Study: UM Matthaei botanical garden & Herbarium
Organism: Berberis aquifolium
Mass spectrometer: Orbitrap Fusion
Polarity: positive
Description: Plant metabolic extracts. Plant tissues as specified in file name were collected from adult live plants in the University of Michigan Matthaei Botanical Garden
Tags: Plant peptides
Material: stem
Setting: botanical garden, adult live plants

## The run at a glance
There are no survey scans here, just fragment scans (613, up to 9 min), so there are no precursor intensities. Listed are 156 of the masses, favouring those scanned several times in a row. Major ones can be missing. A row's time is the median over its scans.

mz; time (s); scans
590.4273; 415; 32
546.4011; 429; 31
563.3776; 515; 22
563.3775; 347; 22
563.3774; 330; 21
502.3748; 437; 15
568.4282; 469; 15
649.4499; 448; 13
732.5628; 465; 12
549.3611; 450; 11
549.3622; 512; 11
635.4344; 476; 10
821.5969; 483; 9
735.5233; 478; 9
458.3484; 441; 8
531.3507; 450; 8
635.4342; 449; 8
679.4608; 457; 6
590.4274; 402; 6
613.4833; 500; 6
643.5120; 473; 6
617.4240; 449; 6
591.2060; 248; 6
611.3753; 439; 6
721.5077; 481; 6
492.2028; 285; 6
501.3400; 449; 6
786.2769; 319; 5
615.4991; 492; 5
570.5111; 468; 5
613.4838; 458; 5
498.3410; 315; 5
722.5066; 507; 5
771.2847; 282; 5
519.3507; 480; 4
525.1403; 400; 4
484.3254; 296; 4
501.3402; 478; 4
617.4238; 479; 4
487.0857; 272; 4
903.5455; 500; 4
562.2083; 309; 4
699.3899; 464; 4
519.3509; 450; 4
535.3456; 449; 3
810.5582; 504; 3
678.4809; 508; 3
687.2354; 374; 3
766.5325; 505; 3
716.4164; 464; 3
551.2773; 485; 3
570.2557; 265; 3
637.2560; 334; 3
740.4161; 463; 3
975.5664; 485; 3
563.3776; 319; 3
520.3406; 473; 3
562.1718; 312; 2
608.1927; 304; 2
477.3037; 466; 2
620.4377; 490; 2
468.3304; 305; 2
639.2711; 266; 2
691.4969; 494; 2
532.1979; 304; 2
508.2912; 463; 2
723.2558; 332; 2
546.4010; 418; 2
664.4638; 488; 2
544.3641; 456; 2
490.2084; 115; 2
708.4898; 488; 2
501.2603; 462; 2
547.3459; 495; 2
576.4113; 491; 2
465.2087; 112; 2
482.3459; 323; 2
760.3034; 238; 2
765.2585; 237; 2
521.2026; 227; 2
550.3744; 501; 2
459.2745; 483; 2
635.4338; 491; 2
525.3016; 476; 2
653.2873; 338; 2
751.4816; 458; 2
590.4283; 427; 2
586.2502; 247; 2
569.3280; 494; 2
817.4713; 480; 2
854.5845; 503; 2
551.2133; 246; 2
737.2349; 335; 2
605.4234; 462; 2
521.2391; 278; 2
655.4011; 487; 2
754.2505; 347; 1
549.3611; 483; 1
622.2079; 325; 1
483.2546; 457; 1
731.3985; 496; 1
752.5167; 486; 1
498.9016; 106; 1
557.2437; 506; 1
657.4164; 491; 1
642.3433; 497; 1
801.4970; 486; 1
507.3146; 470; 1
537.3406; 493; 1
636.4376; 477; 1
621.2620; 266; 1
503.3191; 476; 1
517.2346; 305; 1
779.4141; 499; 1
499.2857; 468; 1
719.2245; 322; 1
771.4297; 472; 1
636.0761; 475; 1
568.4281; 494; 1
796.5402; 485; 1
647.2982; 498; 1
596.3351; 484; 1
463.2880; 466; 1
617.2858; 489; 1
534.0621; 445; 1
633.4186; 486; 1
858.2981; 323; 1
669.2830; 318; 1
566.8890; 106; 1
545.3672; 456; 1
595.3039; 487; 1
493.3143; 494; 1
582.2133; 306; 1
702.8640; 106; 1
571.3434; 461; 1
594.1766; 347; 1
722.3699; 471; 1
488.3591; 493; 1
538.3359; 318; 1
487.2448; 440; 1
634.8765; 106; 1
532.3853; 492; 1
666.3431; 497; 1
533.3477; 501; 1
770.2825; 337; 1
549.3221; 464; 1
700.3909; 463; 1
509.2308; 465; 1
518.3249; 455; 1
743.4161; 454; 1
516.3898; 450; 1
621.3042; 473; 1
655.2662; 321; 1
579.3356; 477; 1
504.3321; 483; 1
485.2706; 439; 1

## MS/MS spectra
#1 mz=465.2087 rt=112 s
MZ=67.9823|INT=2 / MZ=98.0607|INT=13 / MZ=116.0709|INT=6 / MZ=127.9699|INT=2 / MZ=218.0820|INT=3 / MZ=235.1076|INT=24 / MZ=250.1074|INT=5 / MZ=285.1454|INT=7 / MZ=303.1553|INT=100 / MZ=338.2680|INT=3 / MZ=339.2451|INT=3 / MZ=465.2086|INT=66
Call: Tentatively COC1=C(NC(CCC(N)=O)COC2OC(CO)C(O)C(O)C2O)CC(O)(CO)CC1=O or a related isomer (C19H32N2O11, [M+H]+). Estimated probability 0.51.
Chance of each structure for C19H32N2O11 [M+H]+: 0.38 COC1=C(NC(CCC(N)=O)COC2OC(CO)C(O)C(O)C2O)CC(O)(CO)CC1=O; 0.18 COC1=C(NC(CCC(N)=O)COC2C(CO)OC(O)C(O)C2O)CC(O)(CO)CC1=O; 0.03 COC1=C(NC(CO)CCC(N)=O)CC(CO)(OC2C(CO)OC(O)C(O)C2O)CC1=O; 0.41 not listed
Peaks: 98.0607 C5H8NO+; 116.0709 C5H10NO2+; 235.1076 C12H15N2O3+; 250.1074 C13H16NO4+; 285.1454 C13H21N2O5+; 303.1553 C13H23N2O6+; 465.2086 C19H33N2O11+ precursor

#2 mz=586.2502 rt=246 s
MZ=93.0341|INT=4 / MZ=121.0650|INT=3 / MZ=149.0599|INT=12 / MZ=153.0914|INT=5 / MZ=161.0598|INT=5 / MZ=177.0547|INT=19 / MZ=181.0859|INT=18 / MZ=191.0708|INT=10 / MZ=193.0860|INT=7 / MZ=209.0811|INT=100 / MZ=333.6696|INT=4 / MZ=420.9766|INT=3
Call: Tentatively Citrusin B, COc1cc(C(O)C(CO)Oc2c(OC)cc(C=CCO)cc2OC)ccc1OC1OC(CO)C(O)C(O)C1O or a related isomer (C27H36O13, [M+NH4]+). Estimated probability 0.52.
Chance of each structure for C27H36O13 [M+NH4]+: 0.30 Citrusin B, COc1cc(C(O)C(CO)Oc2c(OC)cc(C=CCO)cc2OC)ccc1OC1OC(CO)C(O)C(O)C1O; 0.11 Guaiacylglycerol beta-sinapyl ether 7-O-glucoside, COc1cc(C(OC2OC(CO)C(O)C(O)C2O)C(CO)Oc2c(OC)cc(C=CCO)cc2OC)ccc1O; 0.03 COc1cc(C(O)C(CO)Oc2c(OC)cc(C=CCOC3OC(CO)C(O)C(O)C3O)cc2OC)ccc1O; 0.56 not listed
Peaks: 149.0599 C9H9O2+; 153.0914 C9H13O2+; 161.0598 C10H9O2+; 177.0547 C10H9O3+; 181.0859 C10H13O3+; 191.0708 C11H11O3+; 193.0860 C11H13O3+; 209.0811 C11H13O4+

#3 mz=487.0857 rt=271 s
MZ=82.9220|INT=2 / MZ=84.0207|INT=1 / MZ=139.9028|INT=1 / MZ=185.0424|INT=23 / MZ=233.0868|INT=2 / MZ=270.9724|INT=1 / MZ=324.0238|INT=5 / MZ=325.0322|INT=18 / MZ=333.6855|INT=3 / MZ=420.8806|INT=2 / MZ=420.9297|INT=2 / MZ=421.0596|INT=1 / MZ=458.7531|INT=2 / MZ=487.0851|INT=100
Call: Tentatively Hyperoside, O=c1c(OC2OC(CO)C(O)C(O)C2O)c(-c2ccc(O)c(O)c2)oc2cc(O)cc(O)c12 or a related isomer (C21H20O12, [M+Na]+). Estimated probability 0.63. Class: Flavonoids.
Peaks: 185.0424 C6H10NaO5+; 324.0238 C15H9NaO7+•; 325.0322 C15H10NaO7+; 487.0851 C21H20NaO12+ precursor

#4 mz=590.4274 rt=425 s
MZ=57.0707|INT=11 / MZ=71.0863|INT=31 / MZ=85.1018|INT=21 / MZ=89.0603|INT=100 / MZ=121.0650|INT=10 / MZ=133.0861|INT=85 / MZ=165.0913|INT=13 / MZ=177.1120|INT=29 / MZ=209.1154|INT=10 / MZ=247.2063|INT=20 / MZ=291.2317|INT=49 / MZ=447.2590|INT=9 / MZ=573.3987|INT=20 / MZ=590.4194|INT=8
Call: Tentatively CCCCCCCCCc1ccc(OCCOCCOCCOCCOCCOCCOCCOCCO)cc1 or a related isomer (C31H56O9, [M+NH4]+). Estimated probability 0.53. Class: Phenol ethers.
Chance of each structure for C31H56O9 [M+NH4]+: 0.42 CCCCCCCCCc1ccc(OCCOCCOCCOCCOCCOCCOCCOCCO)cc1; 0.07 CCCCCCC(C)(C)c1ccc(OCCOCCOCCOCCOCCOCCOCCOCCO)cc1; 0.03 CCC(C)CCC(CC)c1ccc(OCCOCCOCCOCCOCCOCCOCCOCCO)cc1; 0.48 not listed
Peaks: 57.0707 C4H9+; 71.0863 C5H11+; 85.1018 C6H13+; 121.0650 C8H9O+; 165.0913 C10H13O2+; 247.2063 C17H27O+; 291.2317 C19H31O2+; 447.2590 C22H39O9+; 573.3987 C31H57O9+ (NH3 lost)

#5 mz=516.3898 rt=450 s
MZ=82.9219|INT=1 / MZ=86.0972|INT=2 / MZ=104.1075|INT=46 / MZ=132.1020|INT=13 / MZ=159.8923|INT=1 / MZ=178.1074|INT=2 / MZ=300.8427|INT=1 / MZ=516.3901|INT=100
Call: Tentatively LDGCC 18:1, CCCCCCCCC=CCCCCCCCC(=O)OCC(O)COC(OCC[N+](C)(C)C)C(=O)[O-] or a related isomer (C28H53NO7, [M+H]+). Estimated probability 0.63.
Peaks: 104.1075 C5H14NO+; 132.1020 C6H14NO2+; 178.1074 C7H16NO4+; 516.3901 C28H54NO7+ precursor

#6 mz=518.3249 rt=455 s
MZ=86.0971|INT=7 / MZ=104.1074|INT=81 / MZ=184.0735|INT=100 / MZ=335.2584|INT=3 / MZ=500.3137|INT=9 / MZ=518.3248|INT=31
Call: [M+H]+ of LPC 18:3, C26H48NO7P (rule-based lipid annotation). Double-bond position and branching are not determined.
Peaks: 86.0971 C5H12N+; 104.1074 C5H14NO+; 184.0735 C5H15NO4P+; 500.3137 C26H47NO6P+ (H2O lost); 518.3248 C26H49NO7P+ precursor

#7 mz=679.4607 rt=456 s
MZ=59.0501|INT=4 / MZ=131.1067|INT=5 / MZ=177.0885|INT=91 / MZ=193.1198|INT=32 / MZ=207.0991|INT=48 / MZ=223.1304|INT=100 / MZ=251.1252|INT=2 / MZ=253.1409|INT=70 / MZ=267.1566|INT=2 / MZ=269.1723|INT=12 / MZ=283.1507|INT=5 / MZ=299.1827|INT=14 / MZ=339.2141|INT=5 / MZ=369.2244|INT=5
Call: [M+Na]+ of C33H68O12, probably PPG (11), CC(O)COC(C)COC(C)COC(C)COC(C)COC(C)COC(C)COC(C)COC(C)COC(C)COC(C)CO. Another ion of the same compound would help confirm this. Estimated probability 0.75.
Peaks: 59.0501 C3H7O+; 131.1067 C7H15O2+; 269.1723 C13H26NaO4+; 299.1827 C14H28NaO5+

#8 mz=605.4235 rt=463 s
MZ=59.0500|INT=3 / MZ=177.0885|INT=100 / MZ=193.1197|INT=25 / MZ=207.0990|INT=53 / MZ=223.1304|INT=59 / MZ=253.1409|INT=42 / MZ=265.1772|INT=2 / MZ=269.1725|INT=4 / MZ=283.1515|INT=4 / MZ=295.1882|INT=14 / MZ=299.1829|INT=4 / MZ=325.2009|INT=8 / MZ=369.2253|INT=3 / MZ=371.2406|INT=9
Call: Likely Polidocanol, CCCCCCCCCCCCOCCOCCOCCOCCOCCOCCOCCOCCOCCO or a close isomer (C30H62O10, [M+Na]+). Another ion of the same compound would help confirm this. Estimated probability 0.71.
Peaks: 269.1725 C13H26NaO4+; 325.2009 C18H29O5+; 371.2406 C18H36NaO6+

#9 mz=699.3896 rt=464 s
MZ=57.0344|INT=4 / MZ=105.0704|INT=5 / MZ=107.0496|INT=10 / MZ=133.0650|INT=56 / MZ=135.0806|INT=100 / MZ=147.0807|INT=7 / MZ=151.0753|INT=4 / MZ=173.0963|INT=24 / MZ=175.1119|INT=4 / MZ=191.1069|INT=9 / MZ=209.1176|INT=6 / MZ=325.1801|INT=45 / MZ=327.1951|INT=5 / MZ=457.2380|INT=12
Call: Tentatively CCCCOCC(O)COc1ccc(C(C)(C)c2ccc(OCC(O)COc3ccc(C(C)(C)c4ccc(OCC5CO5)cc4)cc3)cc2)cc1 or a related isomer (C43H54O8, [M+H]+). Estimated probability 0.52. Class: Benzene and substituted derivatives.
Chance of each structure for C43H54O8 [M+H]+: 0.40 CCCCOCC(O)COc1ccc(C(C)(C)c2ccc(OCC(O)COc3ccc(C(C)(C)c4ccc(OCC5CO5)cc4)cc3)cc2)cc1; 0.12 CC(C)COCC(O)COc1ccc(C(C)(C)c2ccc(OCC(O)COc3ccc(C(C)(C)c4ccc(OCC5CO5)cc4)cc3)cc2)cc1; 0.48 not listed
Peaks: 105.0704 C8H9+; 107.0496 C7H7O+; 133.0650 C9H9O+; 135.0806 C9H11O+; 147.0807 C10H11O+; 151.0753 C9H11O2+; 173.0963 C12H13O+; 191.1069 C12H15O2+; 209.1176 C12H17O3+; 325.1801 C21H25O3+; 327.1951 C21H27O3+; 457.2380 C30H33O4+

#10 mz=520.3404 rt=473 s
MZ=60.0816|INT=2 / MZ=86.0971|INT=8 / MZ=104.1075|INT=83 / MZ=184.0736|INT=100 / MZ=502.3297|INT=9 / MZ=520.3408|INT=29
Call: LPC 18:2, C26H50NO7P, [M+H]+; lysophosphatidylcholine by its class-specific fragments.
Peaks: 86.0971 C5H12N+; 104.1075 C5H14NO+; 184.0736 C5H15NO4P+; 502.3297 C26H49NO6P+ (H2O lost); 520.3408 C26H51NO7P+ precursor

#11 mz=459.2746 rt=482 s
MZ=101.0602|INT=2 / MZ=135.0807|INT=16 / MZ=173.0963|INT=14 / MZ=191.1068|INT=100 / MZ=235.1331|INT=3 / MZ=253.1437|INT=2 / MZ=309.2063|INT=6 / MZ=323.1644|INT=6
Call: [M+H]+ of C27H38O6, probably CCCCOCCOCC(O)COc1ccc(C(C)(C)c2ccc(OCC3CO3)cc2)cc1. Estimated probability 0.70. Class: Benzene and substituted derivatives.
Chance of each structure for C27H38O6 [M+H]+: 0.70 CCCCOCCOCC(O)COc1ccc(C(C)(C)c2ccc(OCC3CO3)cc2)cc1; 0.30 not listed
Peaks: 135.0807 C9H11O+; 173.0963 C12H13O+; 191.1068 C12H15O2+ (*C(C)(C)c1ccc(OCC2CO2)cc1); 309.2063 C18H29O4+ (*C(C)(C)c1ccc(OCC(O)COCCOCCCC)cc1)

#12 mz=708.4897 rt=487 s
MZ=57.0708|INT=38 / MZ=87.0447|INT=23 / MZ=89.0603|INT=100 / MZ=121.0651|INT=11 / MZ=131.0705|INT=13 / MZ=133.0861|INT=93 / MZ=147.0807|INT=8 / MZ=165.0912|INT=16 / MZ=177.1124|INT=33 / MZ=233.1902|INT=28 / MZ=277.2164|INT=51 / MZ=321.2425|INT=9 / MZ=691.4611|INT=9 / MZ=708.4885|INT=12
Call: [M+NH4]+ of C36H66O12; best candidate, uncertain: Octoxynol-11, CC(C)(C)CC(C)(C)c1ccc(OCCOCCOCCOCCOCCOCCOCCOCCOCCOCCOCCO)cc1. Estimated probability 0.64. Class: Benzene and substituted derivatives.
Chance of each structure for C36H66O12 [M+NH4]+: 0.64 Octoxynol-11, CC(C)(C)CC(C)(C)c1ccc(OCCOCCOCCOCCOCCOCCOCCOCCOCCOCCOCCO)cc1; 0.03 CCCCCCCCc1ccc(OCCOCCOCCOCCOCCOCCOCCOCCOCCOCCOCCO)cc1; 0.33 not listed
Peaks: 57.0708 C4H9+; 87.0447 C4H7O2+; 89.0603 C4H9O2+; 121.0651 C8H9O+; 131.0705 C6H11O3+; 133.0861 C6H13O3+; 147.0807 C10H11O+; 165.0912 C10H13O2+; 177.1124 C8H17O4+; 233.1902 C16H25O+; 277.2164 C18H29O2+; 321.2425 C20H33O3+; 691.4611 C36H67O12+ (NH3 lost); 708.4885 C36H70NO12+ precursor

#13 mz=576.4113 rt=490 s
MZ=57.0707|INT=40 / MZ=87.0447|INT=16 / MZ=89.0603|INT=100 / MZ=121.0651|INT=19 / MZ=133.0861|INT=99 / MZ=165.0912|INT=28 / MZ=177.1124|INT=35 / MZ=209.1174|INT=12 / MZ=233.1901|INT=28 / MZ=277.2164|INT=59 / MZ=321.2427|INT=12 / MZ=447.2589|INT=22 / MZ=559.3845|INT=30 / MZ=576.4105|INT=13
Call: [M+NH4]+ of C30H54O9; best candidate, uncertain: Anapoe-X-114, CC(C)(C)CC(C)(C)c1ccc(OCCOCCOCCOCCOCCOCCOCCOCCO)cc1. Estimated probability 0.54.
Chance of each structure for C30H54O9 [M+NH4]+: 0.54 Anapoe-X-114, CC(C)(C)CC(C)(C)c1ccc(OCCOCCOCCOCCOCCOCCOCCOCCO)cc1; 0.11 CCCCCCCCc1ccc(OCCOCCOCCOCCOCCOCCOCCOCCO)cc1; 0.35 not listed
Peaks: 57.0707 C4H9+; 87.0447 C4H7O2+; 89.0603 C4H9O2+; 121.0651 C8H9O+; 133.0861 C6H13O3+; 165.0912 C10H13O2+; 177.1124 C8H17O4+; 209.1174 C12H17O3+; 233.1901 C16H25O+; 277.2164 C18H29O2+; 447.2589 C22H39O9+; 559.3845 C30H55O9+ (NH3 lost); 576.4105 C30H58NO9+ precursor

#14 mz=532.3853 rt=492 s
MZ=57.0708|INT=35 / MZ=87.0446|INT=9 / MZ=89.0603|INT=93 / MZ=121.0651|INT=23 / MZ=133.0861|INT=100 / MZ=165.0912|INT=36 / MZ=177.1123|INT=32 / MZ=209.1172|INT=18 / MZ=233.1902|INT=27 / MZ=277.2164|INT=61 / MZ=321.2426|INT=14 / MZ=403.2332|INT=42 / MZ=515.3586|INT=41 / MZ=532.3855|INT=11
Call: [M+NH4]+ of C28H50O8, probably CC(C)(C)CC(C)(C)c1ccc(OCCOCCOCCOCCOCCOCCOCCO)cc1. Estimated probability 0.79. Class: Benzene and substituted derivatives.
Chance of each structure for C28H50O8 [M+NH4]+: 0.79 CC(C)(C)CC(C)(C)c1ccc(OCCOCCOCCOCCOCCOCCOCCO)cc1; 0.21 not listed
Peaks: 57.0708 C4H9+ (*C(C)(C)C); 87.0446 C4H7O2+; 121.0651 C8H9O+; 165.0912 C10H13O2+; 209.1172 C12H17O3+; 233.1902 C16H25O+ (*CCOc1ccc(C(C)(C)CC(C)(C)C)cc1); 277.2164 C18H29O2+ (*CCOCCOc1ccc(C(C)(C)CC(C)(C)C)cc1); 403.2332 C20H35O8+ (*c1ccc(OCCOCCOCCOCCOCCOCCOCCO)cc1); 515.3586 C28H51O8+ (NH3 lost); 532.3855 C28H54NO8+ precursor

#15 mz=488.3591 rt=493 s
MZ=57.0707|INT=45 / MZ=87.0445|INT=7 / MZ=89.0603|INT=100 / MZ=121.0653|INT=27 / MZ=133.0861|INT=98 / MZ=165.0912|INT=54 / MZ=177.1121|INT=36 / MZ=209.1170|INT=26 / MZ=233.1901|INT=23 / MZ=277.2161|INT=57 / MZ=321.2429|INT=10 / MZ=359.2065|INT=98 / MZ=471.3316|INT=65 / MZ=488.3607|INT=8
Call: [M+NH4]+ of C26H46O7, probably CC(C)(C)CC(C)(C)c1ccc(OCCOCCOCCOCCOCCOCCO)cc1. Estimated probability 0.78. Class: Benzene and substituted derivatives.
Chance of each structure for C26H46O7 [M+NH4]+: 0.78 CC(C)(C)CC(C)(C)c1ccc(OCCOCCOCCOCCOCCOCCO)cc1; 0.22 not listed
Peaks: 57.0707 C4H9+ (*C(C)(C)C); 87.0445 C4H7O2+; 121.0653 C8H9O+; 165.0912 C10H13O2+; 209.1170 C12H17O3+; 233.1901 C16H25O+ (*CCOc1ccc(C(C)(C)CC(C)(C)C)cc1); 359.2065 C18H31O7+ (*c1ccc(OCCOCCOCCOCCOCCOCCO)cc1); 471.3316 C26H47O7+ (NH3 lost); 488.3607 C26H50NO7+ precursor

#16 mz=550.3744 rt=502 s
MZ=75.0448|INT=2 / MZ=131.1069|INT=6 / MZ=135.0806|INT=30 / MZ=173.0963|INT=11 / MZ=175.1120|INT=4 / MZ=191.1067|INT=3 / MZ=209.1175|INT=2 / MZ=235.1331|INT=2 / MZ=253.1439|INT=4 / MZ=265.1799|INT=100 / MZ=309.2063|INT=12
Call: [M+NH4]+ of C31H48O7; best candidate, uncertain: CCCCOCCOCC(O)COc1ccc(C(C)(C)c2ccc(OCC(O)COCCCC)cc2)cc1. Estimated probability 0.65. Class: Benzene and substituted derivatives.
Chance of each structure for C31H48O7 [M+NH4]+: 0.65 CCCCOCCOCC(O)COc1ccc(C(C)(C)c2ccc(OCC(O)COCCCC)cc2)cc1; 0.03 CC(C)COCCOCC(O)COc1ccc(C(C)(C)c2ccc(OCC(O)COCC(C)C)cc2)cc1 (in silico); 0.32 not listed
Peaks: 131.1069 C7H15O2+; 135.0806 C9H11O+; 173.0963 C12H13O+; 253.1439 C14H21O4+; 265.1799 C16H25O3+; 309.2063 C18H29O4+

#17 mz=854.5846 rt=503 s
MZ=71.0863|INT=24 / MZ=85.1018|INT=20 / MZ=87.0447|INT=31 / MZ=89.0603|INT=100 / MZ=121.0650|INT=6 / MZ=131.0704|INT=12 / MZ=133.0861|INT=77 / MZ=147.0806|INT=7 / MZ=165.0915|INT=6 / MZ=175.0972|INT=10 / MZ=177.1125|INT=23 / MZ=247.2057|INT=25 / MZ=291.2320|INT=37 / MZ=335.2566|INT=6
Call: Tentatively CCCCCCCCCc1ccc(OCCOCCOCCOCCOCCOCCOCCOCCOCCOCCOCCOCCOCCOCCO)cc1 or a related isomer (C43H80O15, [M+NH4]+). Estimated probability 0.52. Class: Phenol ethers.
Chance of each structure for C43H80O15 [M+NH4]+: 0.33 CCCCCCCCCc1ccc(OCCOCCOCCOCCOCCOCCOCCOCCOCCOCCOCCOCCOCCOCCO)cc1; 0.06 CCC(C)CCC(CC)c1ccc(OCCOCCOCCOCCOCCOCCOCCOCCOCCOCCOCCOCCOCCOCCO)cc1; 0.04 CCCCCCC(C)(C)c1ccc(OCCOCCOCCOCCOCCOCCOCCOCCOCCOCCOCCOCCOCCOCCO)cc1; 0.57 not listed
Peaks: 71.0863 C5H11+; 85.1018 C6H13+; 87.0447 C4H7O2+; 89.0603 C4H9O2+; 121.0650 C8H9O+; 131.0704 C6H11O3+; 133.0861 C6H13O3+; 147.0806 C10H11O+; 165.0915 C10H13O2+; 175.0972 C8H15O4+; 177.1125 C8H17O4+; 247.2057 C17H27O+; 291.2320 C19H31O2+

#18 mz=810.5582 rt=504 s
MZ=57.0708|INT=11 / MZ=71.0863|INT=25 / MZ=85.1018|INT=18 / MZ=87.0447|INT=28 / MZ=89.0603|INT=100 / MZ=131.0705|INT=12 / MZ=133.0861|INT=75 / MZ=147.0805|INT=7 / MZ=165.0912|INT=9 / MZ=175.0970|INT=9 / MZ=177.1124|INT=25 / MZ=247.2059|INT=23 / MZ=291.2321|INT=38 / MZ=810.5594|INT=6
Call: Tentatively CCCCCCCCCc1ccc(OCCOCCOCCOCCOCCOCCOCCOCCOCCOCCOCCOCCOCCO)cc1 or a related isomer (C41H76O14, [M+NH4]+). Estimated probability 0.52.
Chance of each structure for C41H76O14 [M+NH4]+: 0.23 CCCCCCCCCc1ccc(OCCOCCOCCOCCOCCOCCOCCOCCOCCOCCOCCOCCOCCO)cc1; 0.05 CCCCCCC(C)(C)c1ccc(OCCOCCOCCOCCOCCOCCOCCOCCOCCOCCOCCOCCOCCO)cc1; 0.05 CCC(C)CCC(CC)c1ccc(OCCOCCOCCOCCOCCOCCOCCOCCOCCOCCOCCOCCOCCO)cc1; 0.03 CCCCCC(C)(CC)c1ccc(OCCOCCOCCOCCOCCOCCOCCOCCOCCOCCOCCOCCOCCO)cc1; 0.64 not listed
Peaks: 57.0708 C4H9+; 71.0863 C5H11+; 85.1018 C6H13+; 87.0447 C4H7O2+; 89.0603 C4H9O2+; 131.0705 C6H11O3+; 133.0861 C6H13O3+; 147.0805 C10H11O+; 165.0912 C10H13O2+; 175.0970 C8H15O4+; 177.1124 C8H17O4+; 247.2059 C17H27O+; 291.2321 C19H31O2+; 810.5594 C41H80NO14+ precursor

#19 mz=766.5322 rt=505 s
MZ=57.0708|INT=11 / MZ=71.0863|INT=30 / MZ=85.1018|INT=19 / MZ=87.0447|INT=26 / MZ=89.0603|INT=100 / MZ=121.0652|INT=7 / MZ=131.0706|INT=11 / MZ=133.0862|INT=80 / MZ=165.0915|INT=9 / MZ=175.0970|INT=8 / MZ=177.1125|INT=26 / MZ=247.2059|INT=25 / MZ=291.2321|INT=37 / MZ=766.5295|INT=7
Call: Tentatively CCCCCCCCCc1ccc(OCCOCCOCCOCCOCCOCCOCCOCCOCCOCCOCCOCCO)cc1 or a related isomer (C39H72O13, [M+NH4]+). Estimated probability 0.52.
Chance of each structure for C39H72O13 [M+NH4]+: 0.33 CCCCCCCCCc1ccc(OCCOCCOCCOCCOCCOCCOCCOCCOCCOCCOCCOCCO)cc1; 0.04 CCCCCCC(C)(C)c1ccc(OCCOCCOCCOCCOCCOCCOCCOCCOCCOCCOCCOCCO)cc1; 0.63 not listed
Peaks: 57.0708 C4H9+; 71.0863 C5H11+; 85.1018 C6H13+; 87.0447 C4H7O2+; 89.0603 C4H9O2+; 121.0652 C8H9O+; 131.0706 C6H11O3+; 133.0862 C6H13O3+; 165.0915 C10H13O2+; 175.0970 C8H15O4+; 177.1125 C8H17O4+; 247.2059 C17H27O+; 291.2321 C19H31O2+; 766.5295 C39H76NO13+ precursor

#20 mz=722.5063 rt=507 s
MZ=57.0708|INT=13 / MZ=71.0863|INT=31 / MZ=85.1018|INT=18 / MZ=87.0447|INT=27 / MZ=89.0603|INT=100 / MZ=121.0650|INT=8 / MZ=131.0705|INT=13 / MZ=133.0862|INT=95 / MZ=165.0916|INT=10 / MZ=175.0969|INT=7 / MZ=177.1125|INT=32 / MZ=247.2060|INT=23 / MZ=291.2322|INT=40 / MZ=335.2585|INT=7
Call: Tentatively CCCCCCCCCc1ccc(OCCOCCOCCOCCOCCOCCOCCOCCOCCOCCOCCO)cc1 or a related isomer (C37H68O12, [M+NH4]+). Estimated probability 0.52. Class: Phenol ethers.
Chance of each structure for C37H68O12 [M+NH4]+: 0.37 CCCCCCCCCc1ccc(OCCOCCOCCOCCOCCOCCOCCOCCOCCOCCOCCO)cc1; 0.11 CCCCCCC(C)(C)c1ccc(OCCOCCOCCOCCOCCOCCOCCOCCOCCOCCOCCO)cc1; 0.06 CCC(C)CCC(CC)c1ccc(OCCOCCOCCOCCOCCOCCOCCOCCOCCOCCOCCO)cc1; 0.46 not listed
Peaks: 57.0708 C4H9+; 71.0863 C5H11+; 85.1018 C6H13+; 87.0447 C4H7O2+; 89.0603 C4H9O2+; 121.0650 C8H9O+; 131.0705 C6H11O3+; 133.0862 C6H13O3+; 165.0916 C10H13O2+; 175.0969 C8H15O4+; 177.1125 C8H17O4+; 247.2060 C17H27O+; 291.2322 C19H31O2+; 335.2585 C21H35O3+

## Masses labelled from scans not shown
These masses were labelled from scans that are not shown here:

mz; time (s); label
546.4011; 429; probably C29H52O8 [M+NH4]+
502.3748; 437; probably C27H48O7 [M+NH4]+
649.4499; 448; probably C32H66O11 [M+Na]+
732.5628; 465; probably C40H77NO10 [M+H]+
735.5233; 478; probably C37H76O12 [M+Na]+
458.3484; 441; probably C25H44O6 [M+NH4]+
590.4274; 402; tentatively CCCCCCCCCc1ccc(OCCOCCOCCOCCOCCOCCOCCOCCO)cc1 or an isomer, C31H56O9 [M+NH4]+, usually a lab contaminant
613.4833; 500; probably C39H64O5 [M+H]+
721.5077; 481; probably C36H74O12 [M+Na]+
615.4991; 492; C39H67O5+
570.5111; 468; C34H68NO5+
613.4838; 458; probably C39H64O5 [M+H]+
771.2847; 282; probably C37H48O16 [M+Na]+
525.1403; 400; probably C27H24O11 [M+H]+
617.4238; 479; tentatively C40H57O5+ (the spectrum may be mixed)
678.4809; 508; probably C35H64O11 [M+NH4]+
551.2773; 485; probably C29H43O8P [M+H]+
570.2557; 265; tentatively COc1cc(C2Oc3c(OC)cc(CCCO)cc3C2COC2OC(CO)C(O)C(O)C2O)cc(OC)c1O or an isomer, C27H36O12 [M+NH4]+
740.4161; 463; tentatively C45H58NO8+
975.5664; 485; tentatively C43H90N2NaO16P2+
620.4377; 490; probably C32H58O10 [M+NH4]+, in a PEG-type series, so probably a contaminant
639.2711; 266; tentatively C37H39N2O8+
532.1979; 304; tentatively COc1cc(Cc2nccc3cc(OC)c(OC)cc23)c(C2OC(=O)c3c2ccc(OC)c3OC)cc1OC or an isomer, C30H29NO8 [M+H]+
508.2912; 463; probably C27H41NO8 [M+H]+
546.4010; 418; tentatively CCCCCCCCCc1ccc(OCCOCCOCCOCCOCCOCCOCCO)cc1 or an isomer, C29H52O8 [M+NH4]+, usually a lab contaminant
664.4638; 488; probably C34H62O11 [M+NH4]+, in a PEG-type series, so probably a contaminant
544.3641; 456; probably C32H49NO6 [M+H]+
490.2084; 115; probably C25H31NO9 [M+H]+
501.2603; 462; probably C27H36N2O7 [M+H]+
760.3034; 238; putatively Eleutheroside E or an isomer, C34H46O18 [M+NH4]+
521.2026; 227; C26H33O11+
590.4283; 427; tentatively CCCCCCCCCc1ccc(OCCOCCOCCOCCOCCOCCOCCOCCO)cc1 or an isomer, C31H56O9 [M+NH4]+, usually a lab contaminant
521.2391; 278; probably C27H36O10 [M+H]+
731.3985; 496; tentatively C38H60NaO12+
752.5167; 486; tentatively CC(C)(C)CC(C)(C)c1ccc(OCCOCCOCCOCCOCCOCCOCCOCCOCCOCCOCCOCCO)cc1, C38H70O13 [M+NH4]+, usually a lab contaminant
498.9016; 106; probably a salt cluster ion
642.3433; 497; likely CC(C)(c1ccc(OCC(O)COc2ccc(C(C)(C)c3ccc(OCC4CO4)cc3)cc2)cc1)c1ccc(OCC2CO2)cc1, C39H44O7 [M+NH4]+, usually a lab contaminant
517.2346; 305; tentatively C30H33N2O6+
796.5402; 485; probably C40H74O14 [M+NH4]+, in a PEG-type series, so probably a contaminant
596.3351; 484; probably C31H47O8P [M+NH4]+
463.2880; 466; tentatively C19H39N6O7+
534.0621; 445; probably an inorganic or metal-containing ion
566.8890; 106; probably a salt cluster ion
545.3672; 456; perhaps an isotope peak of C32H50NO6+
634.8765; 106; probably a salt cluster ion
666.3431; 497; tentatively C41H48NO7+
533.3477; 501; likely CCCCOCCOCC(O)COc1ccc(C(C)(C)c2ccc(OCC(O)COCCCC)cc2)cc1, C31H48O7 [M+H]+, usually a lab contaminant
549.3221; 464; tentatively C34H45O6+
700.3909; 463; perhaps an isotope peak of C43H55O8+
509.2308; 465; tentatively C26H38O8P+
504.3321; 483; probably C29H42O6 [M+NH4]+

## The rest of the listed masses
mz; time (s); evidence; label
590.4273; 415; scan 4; tentatively CCCCCCCCCc1ccc(OCCOCCOCCOCCOCCOCCOCCOCCO)cc1 or an isomer, C31H56O9 [M+NH4]+, usually a lab contaminant
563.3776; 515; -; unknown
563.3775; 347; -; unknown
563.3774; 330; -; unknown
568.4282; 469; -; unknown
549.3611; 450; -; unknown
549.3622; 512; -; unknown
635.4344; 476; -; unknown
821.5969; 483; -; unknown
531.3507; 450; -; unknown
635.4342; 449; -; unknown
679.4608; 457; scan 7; likely PPG (11), C33H68O12 [M+Na]+, usually a lab contaminant
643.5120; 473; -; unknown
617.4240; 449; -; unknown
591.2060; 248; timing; probably [M+Na]+ of the molecule that gives 586.2502 (tentatively Citrusin B or an isomer)
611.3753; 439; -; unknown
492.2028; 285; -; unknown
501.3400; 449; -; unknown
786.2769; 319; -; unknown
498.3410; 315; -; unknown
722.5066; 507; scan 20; tentatively CCCCCCCCCc1ccc(OCCOCCOCCOCCOCCOCCOCCOCCOCCOCCOCCO)cc1 or an isomer, C37H68O12 [M+NH4]+, usually a lab contaminant
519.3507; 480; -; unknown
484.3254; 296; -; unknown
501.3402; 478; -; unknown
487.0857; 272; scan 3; tentatively Hyperoside or an isomer, C21H20O12 [M+Na]+
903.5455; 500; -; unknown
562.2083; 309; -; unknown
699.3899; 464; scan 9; tentatively CCCCOCC(O)COc1ccc(C(C)(C)c2ccc(OCC(O)COc3ccc(C(C)(C)c4ccc(OCC5CO5)cc4)cc3)cc2)cc1 or an isomer, C43H54O8 [M+H]+
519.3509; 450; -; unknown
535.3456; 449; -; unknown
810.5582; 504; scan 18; tentatively CCCCCCCCCc1ccc(OCCOCCOCCOCCOCCOCCOCCOCCOCCOCCOCCOCCOCCO)cc1 or an isomer, C41H76O14 [M+NH4]+, usually a lab contaminant
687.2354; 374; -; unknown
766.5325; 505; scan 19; tentatively CCCCCCCCCc1ccc(OCCOCCOCCOCCOCCOCCOCCOCCOCCOCCOCCOCCO)cc1 or an isomer, C39H72O13 [M+NH4]+, usually a lab contaminant
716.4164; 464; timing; probably [M+NH4]+ of the molecule that gives 699.3899 (C43H54O8)
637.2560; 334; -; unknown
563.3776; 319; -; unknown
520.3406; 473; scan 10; LPC 18:2, C26H50NO7P [M+H]+
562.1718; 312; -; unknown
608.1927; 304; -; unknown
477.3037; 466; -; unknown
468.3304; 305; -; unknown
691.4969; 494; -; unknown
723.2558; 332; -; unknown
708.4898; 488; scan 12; tentatively Octoxynol-11, C36H66O12 [M+NH4]+, usually a lab contaminant
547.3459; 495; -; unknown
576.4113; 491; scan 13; tentatively Anapoe-X-114, C30H54O9 [M+NH4]+, usually a lab contaminant
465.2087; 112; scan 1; tentatively COC1=C(NC(CCC(N)=O)COC2OC(CO)C(O)C(O)C2O)CC(O)(CO)CC1=O or an isomer, C19H32N2O11 [M+H]+
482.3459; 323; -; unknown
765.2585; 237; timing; probably [M+Na]+ of the molecule that gives 760.3034 (putatively Eleutheroside E or an isomer)
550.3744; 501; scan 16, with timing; probably [M+NH4]+ of the molecule that gives 533.3477 (C31H48O7), usually a lab contaminant
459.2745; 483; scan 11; likely CCCCOCCOCC(O)COc1ccc(C(C)(C)c2ccc(OCC3CO3)cc2)cc1, C27H38O6 [M+H]+, usually a lab contaminant
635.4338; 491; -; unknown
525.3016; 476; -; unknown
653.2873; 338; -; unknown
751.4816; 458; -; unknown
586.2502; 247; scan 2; tentatively Citrusin B or an isomer, C27H36O13 [M+NH4]+
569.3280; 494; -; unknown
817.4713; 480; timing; probably [M+K]+ of the molecule that gives 796.5402 (C40H74O14), in a PEG-type series, so probably a contaminant
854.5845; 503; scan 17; tentatively CCCCCCCCCc1ccc(OCCOCCOCCOCCOCCOCCOCCOCCOCCOCCOCCOCCOCCOCCO)cc1 or an isomer, C43H80O15 [M+NH4]+, usually a lab contaminant
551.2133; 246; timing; probably [M+H-H2O]+ of the molecule that gives 586.2502 (tentatively Citrusin B or an isomer)
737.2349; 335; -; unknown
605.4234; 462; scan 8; likely Polidocanol or an isomer, C30H62O10 [M+Na]+, usually a lab contaminant
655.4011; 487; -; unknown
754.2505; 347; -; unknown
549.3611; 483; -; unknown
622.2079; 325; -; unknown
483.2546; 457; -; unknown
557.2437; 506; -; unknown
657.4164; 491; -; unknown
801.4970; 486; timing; probably [M+Na]+ of the molecule that gives 796.5402 (C40H74O14), in a PEG-type series, so probably a contaminant
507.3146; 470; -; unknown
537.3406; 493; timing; probably [M+Na]+ of the molecule that gives 532.3853 (C28H50O8), usually a lab contaminant
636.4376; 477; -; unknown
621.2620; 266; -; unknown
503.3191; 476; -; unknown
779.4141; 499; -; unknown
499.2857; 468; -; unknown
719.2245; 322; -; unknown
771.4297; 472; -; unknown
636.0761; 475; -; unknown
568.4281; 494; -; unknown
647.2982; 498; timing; probably [M+Na]+ of the molecule that gives 642.3433 (C39H44O7), usually a lab contaminant
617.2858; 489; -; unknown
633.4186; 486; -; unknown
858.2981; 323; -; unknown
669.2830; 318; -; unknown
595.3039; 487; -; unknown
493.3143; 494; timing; probably [M+Na]+ of the molecule that gives 488.3591 (C26H46O7), usually a lab contaminant
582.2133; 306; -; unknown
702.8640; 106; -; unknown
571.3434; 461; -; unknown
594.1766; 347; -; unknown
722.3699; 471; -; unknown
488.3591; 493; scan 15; likely CC(C)(C)CC(C)(C)c1ccc(OCCOCCOCCOCCOCCOCCO)cc1, C26H46O7 [M+NH4]+, usually a lab contaminant
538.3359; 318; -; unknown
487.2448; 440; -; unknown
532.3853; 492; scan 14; likely CC(C)(C)CC(C)(C)c1ccc(OCCOCCOCCOCCOCCOCCOCCO)cc1, C28H50O8 [M+NH4]+, usually a lab contaminant
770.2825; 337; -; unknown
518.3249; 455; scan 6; LPC 18:3, C26H48NO7P [M+H]+
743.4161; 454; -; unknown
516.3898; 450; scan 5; tentatively LDGCC 18:1 or an isomer, C28H53NO7 [M+H]+
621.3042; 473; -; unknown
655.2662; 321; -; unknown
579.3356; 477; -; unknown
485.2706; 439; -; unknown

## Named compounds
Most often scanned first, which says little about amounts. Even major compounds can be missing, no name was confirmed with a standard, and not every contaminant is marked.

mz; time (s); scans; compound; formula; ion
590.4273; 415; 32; tentatively CCCCCCCCCc1ccc(OCCOCCOCCOCCOCCOCCOCCOCCO)cc1 or an isomer, usually a lab contaminant; C31H56O9; [M+NH4]+
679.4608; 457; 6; likely PPG (11), usually a lab contaminant; C33H68O12; [M+Na]+
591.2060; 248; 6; tentatively Citrusin B or an isomer; C27H36O13; probably [M+Na]+
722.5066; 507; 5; tentatively CCCCCCCCCc1ccc(OCCOCCOCCOCCOCCOCCOCCOCCOCCOCCOCCO)cc1 or an isomer, usually a lab contaminant; C37H68O12; [M+NH4]+
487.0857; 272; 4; tentatively Hyperoside or an isomer; C21H20O12; [M+Na]+
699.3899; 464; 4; tentatively CCCCOCC(O)COc1ccc(C(C)(C)c2ccc(OCC(O)COc3ccc(C(C)(C)c4ccc(OCC5CO5)cc4)cc3)cc2)cc1 or an isomer; C43H54O8; [M+H]+
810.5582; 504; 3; tentatively CCCCCCCCCc1ccc(OCCOCCOCCOCCOCCOCCOCCOCCOCCOCCOCCOCCOCCO)cc1 or an isomer, usually a lab contaminant; C41H76O14; [M+NH4]+
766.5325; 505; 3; tentatively CCCCCCCCCc1ccc(OCCOCCOCCOCCOCCOCCOCCOCCOCCOCCOCCOCCO)cc1 or an isomer, usually a lab contaminant; C39H72O13; [M+NH4]+
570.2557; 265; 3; tentatively COc1cc(C2Oc3c(OC)cc(CCCO)cc3C2COC2OC(CO)C(O)C(O)C2O)cc(OC)c1O or an isomer; C27H36O12; [M+NH4]+
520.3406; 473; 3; LPC 18:2; C26H50NO7P; [M+H]+
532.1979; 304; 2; tentatively COc1cc(Cc2nccc3cc(OC)c(OC)cc23)c(C2OC(=O)c3c2ccc(OC)c3OC)cc1OC or an isomer; C30H29NO8; [M+H]+
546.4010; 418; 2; tentatively CCCCCCCCCc1ccc(OCCOCCOCCOCCOCCOCCOCCO)cc1 or an isomer, usually a lab contaminant; C29H52O8; [M+NH4]+
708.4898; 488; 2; tentatively Octoxynol-11, usually a lab contaminant; C36H66O12; [M+NH4]+
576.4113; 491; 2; tentatively Anapoe-X-114, usually a lab contaminant; C30H54O9; [M+NH4]+
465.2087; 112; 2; tentatively COC1=C(NC(CCC(N)=O)COC2OC(CO)C(O)C(O)C2O)CC(O)(CO)CC1=O or an isomer; C19H32N2O11; [M+H]+
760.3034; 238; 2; putatively Eleutheroside E or an isomer; C34H46O18; [M+NH4]+
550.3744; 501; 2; likely CCCCOCCOCC(O)COc1ccc(C(C)(C)c2ccc(OCC(O)COCCCC)cc2)cc1, usually a lab contaminant; C31H48O7; probably [M+NH4]+
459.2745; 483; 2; likely CCCCOCCOCC(O)COc1ccc(C(C)(C)c2ccc(OCC3CO3)cc2)cc1, usually a lab contaminant; C27H38O6; [M+H]+
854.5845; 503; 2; tentatively CCCCCCCCCc1ccc(OCCOCCOCCOCCOCCOCCOCCOCCOCCOCCOCCOCCOCCOCCO)cc1 or an isomer, usually a lab contaminant; C43H80O15; [M+NH4]+
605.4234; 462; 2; likely Polidocanol or an isomer, usually a lab contaminant; C30H62O10; [M+Na]+
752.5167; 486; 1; tentatively CC(C)(C)CC(C)(C)c1ccc(OCCOCCOCCOCCOCCOCCOCCOCCOCCOCCOCCOCCO)cc1, usually a lab contaminant; C38H70O13; [M+NH4]+
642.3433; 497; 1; likely CC(C)(c1ccc(OCC(O)COc2ccc(C(C)(C)c3ccc(OCC4CO4)cc3)cc2)cc1)c1ccc(OCC2CO2)cc1, usually a lab contaminant; C39H44O7; [M+NH4]+
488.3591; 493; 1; likely CC(C)(C)CC(C)(C)c1ccc(OCCOCCOCCOCCOCCOCCO)cc1, usually a lab contaminant; C26H46O7; [M+NH4]+
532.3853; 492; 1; likely CC(C)(C)CC(C)(C)c1ccc(OCCOCCOCCOCCOCCOCCOCCO)cc1, usually a lab contaminant; C28H50O8; [M+NH4]+
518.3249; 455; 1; LPC 18:3; C26H48NO7P; [M+H]+
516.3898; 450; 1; tentatively LDGCC 18:1 or an isomer; C28H53NO7; [M+H]+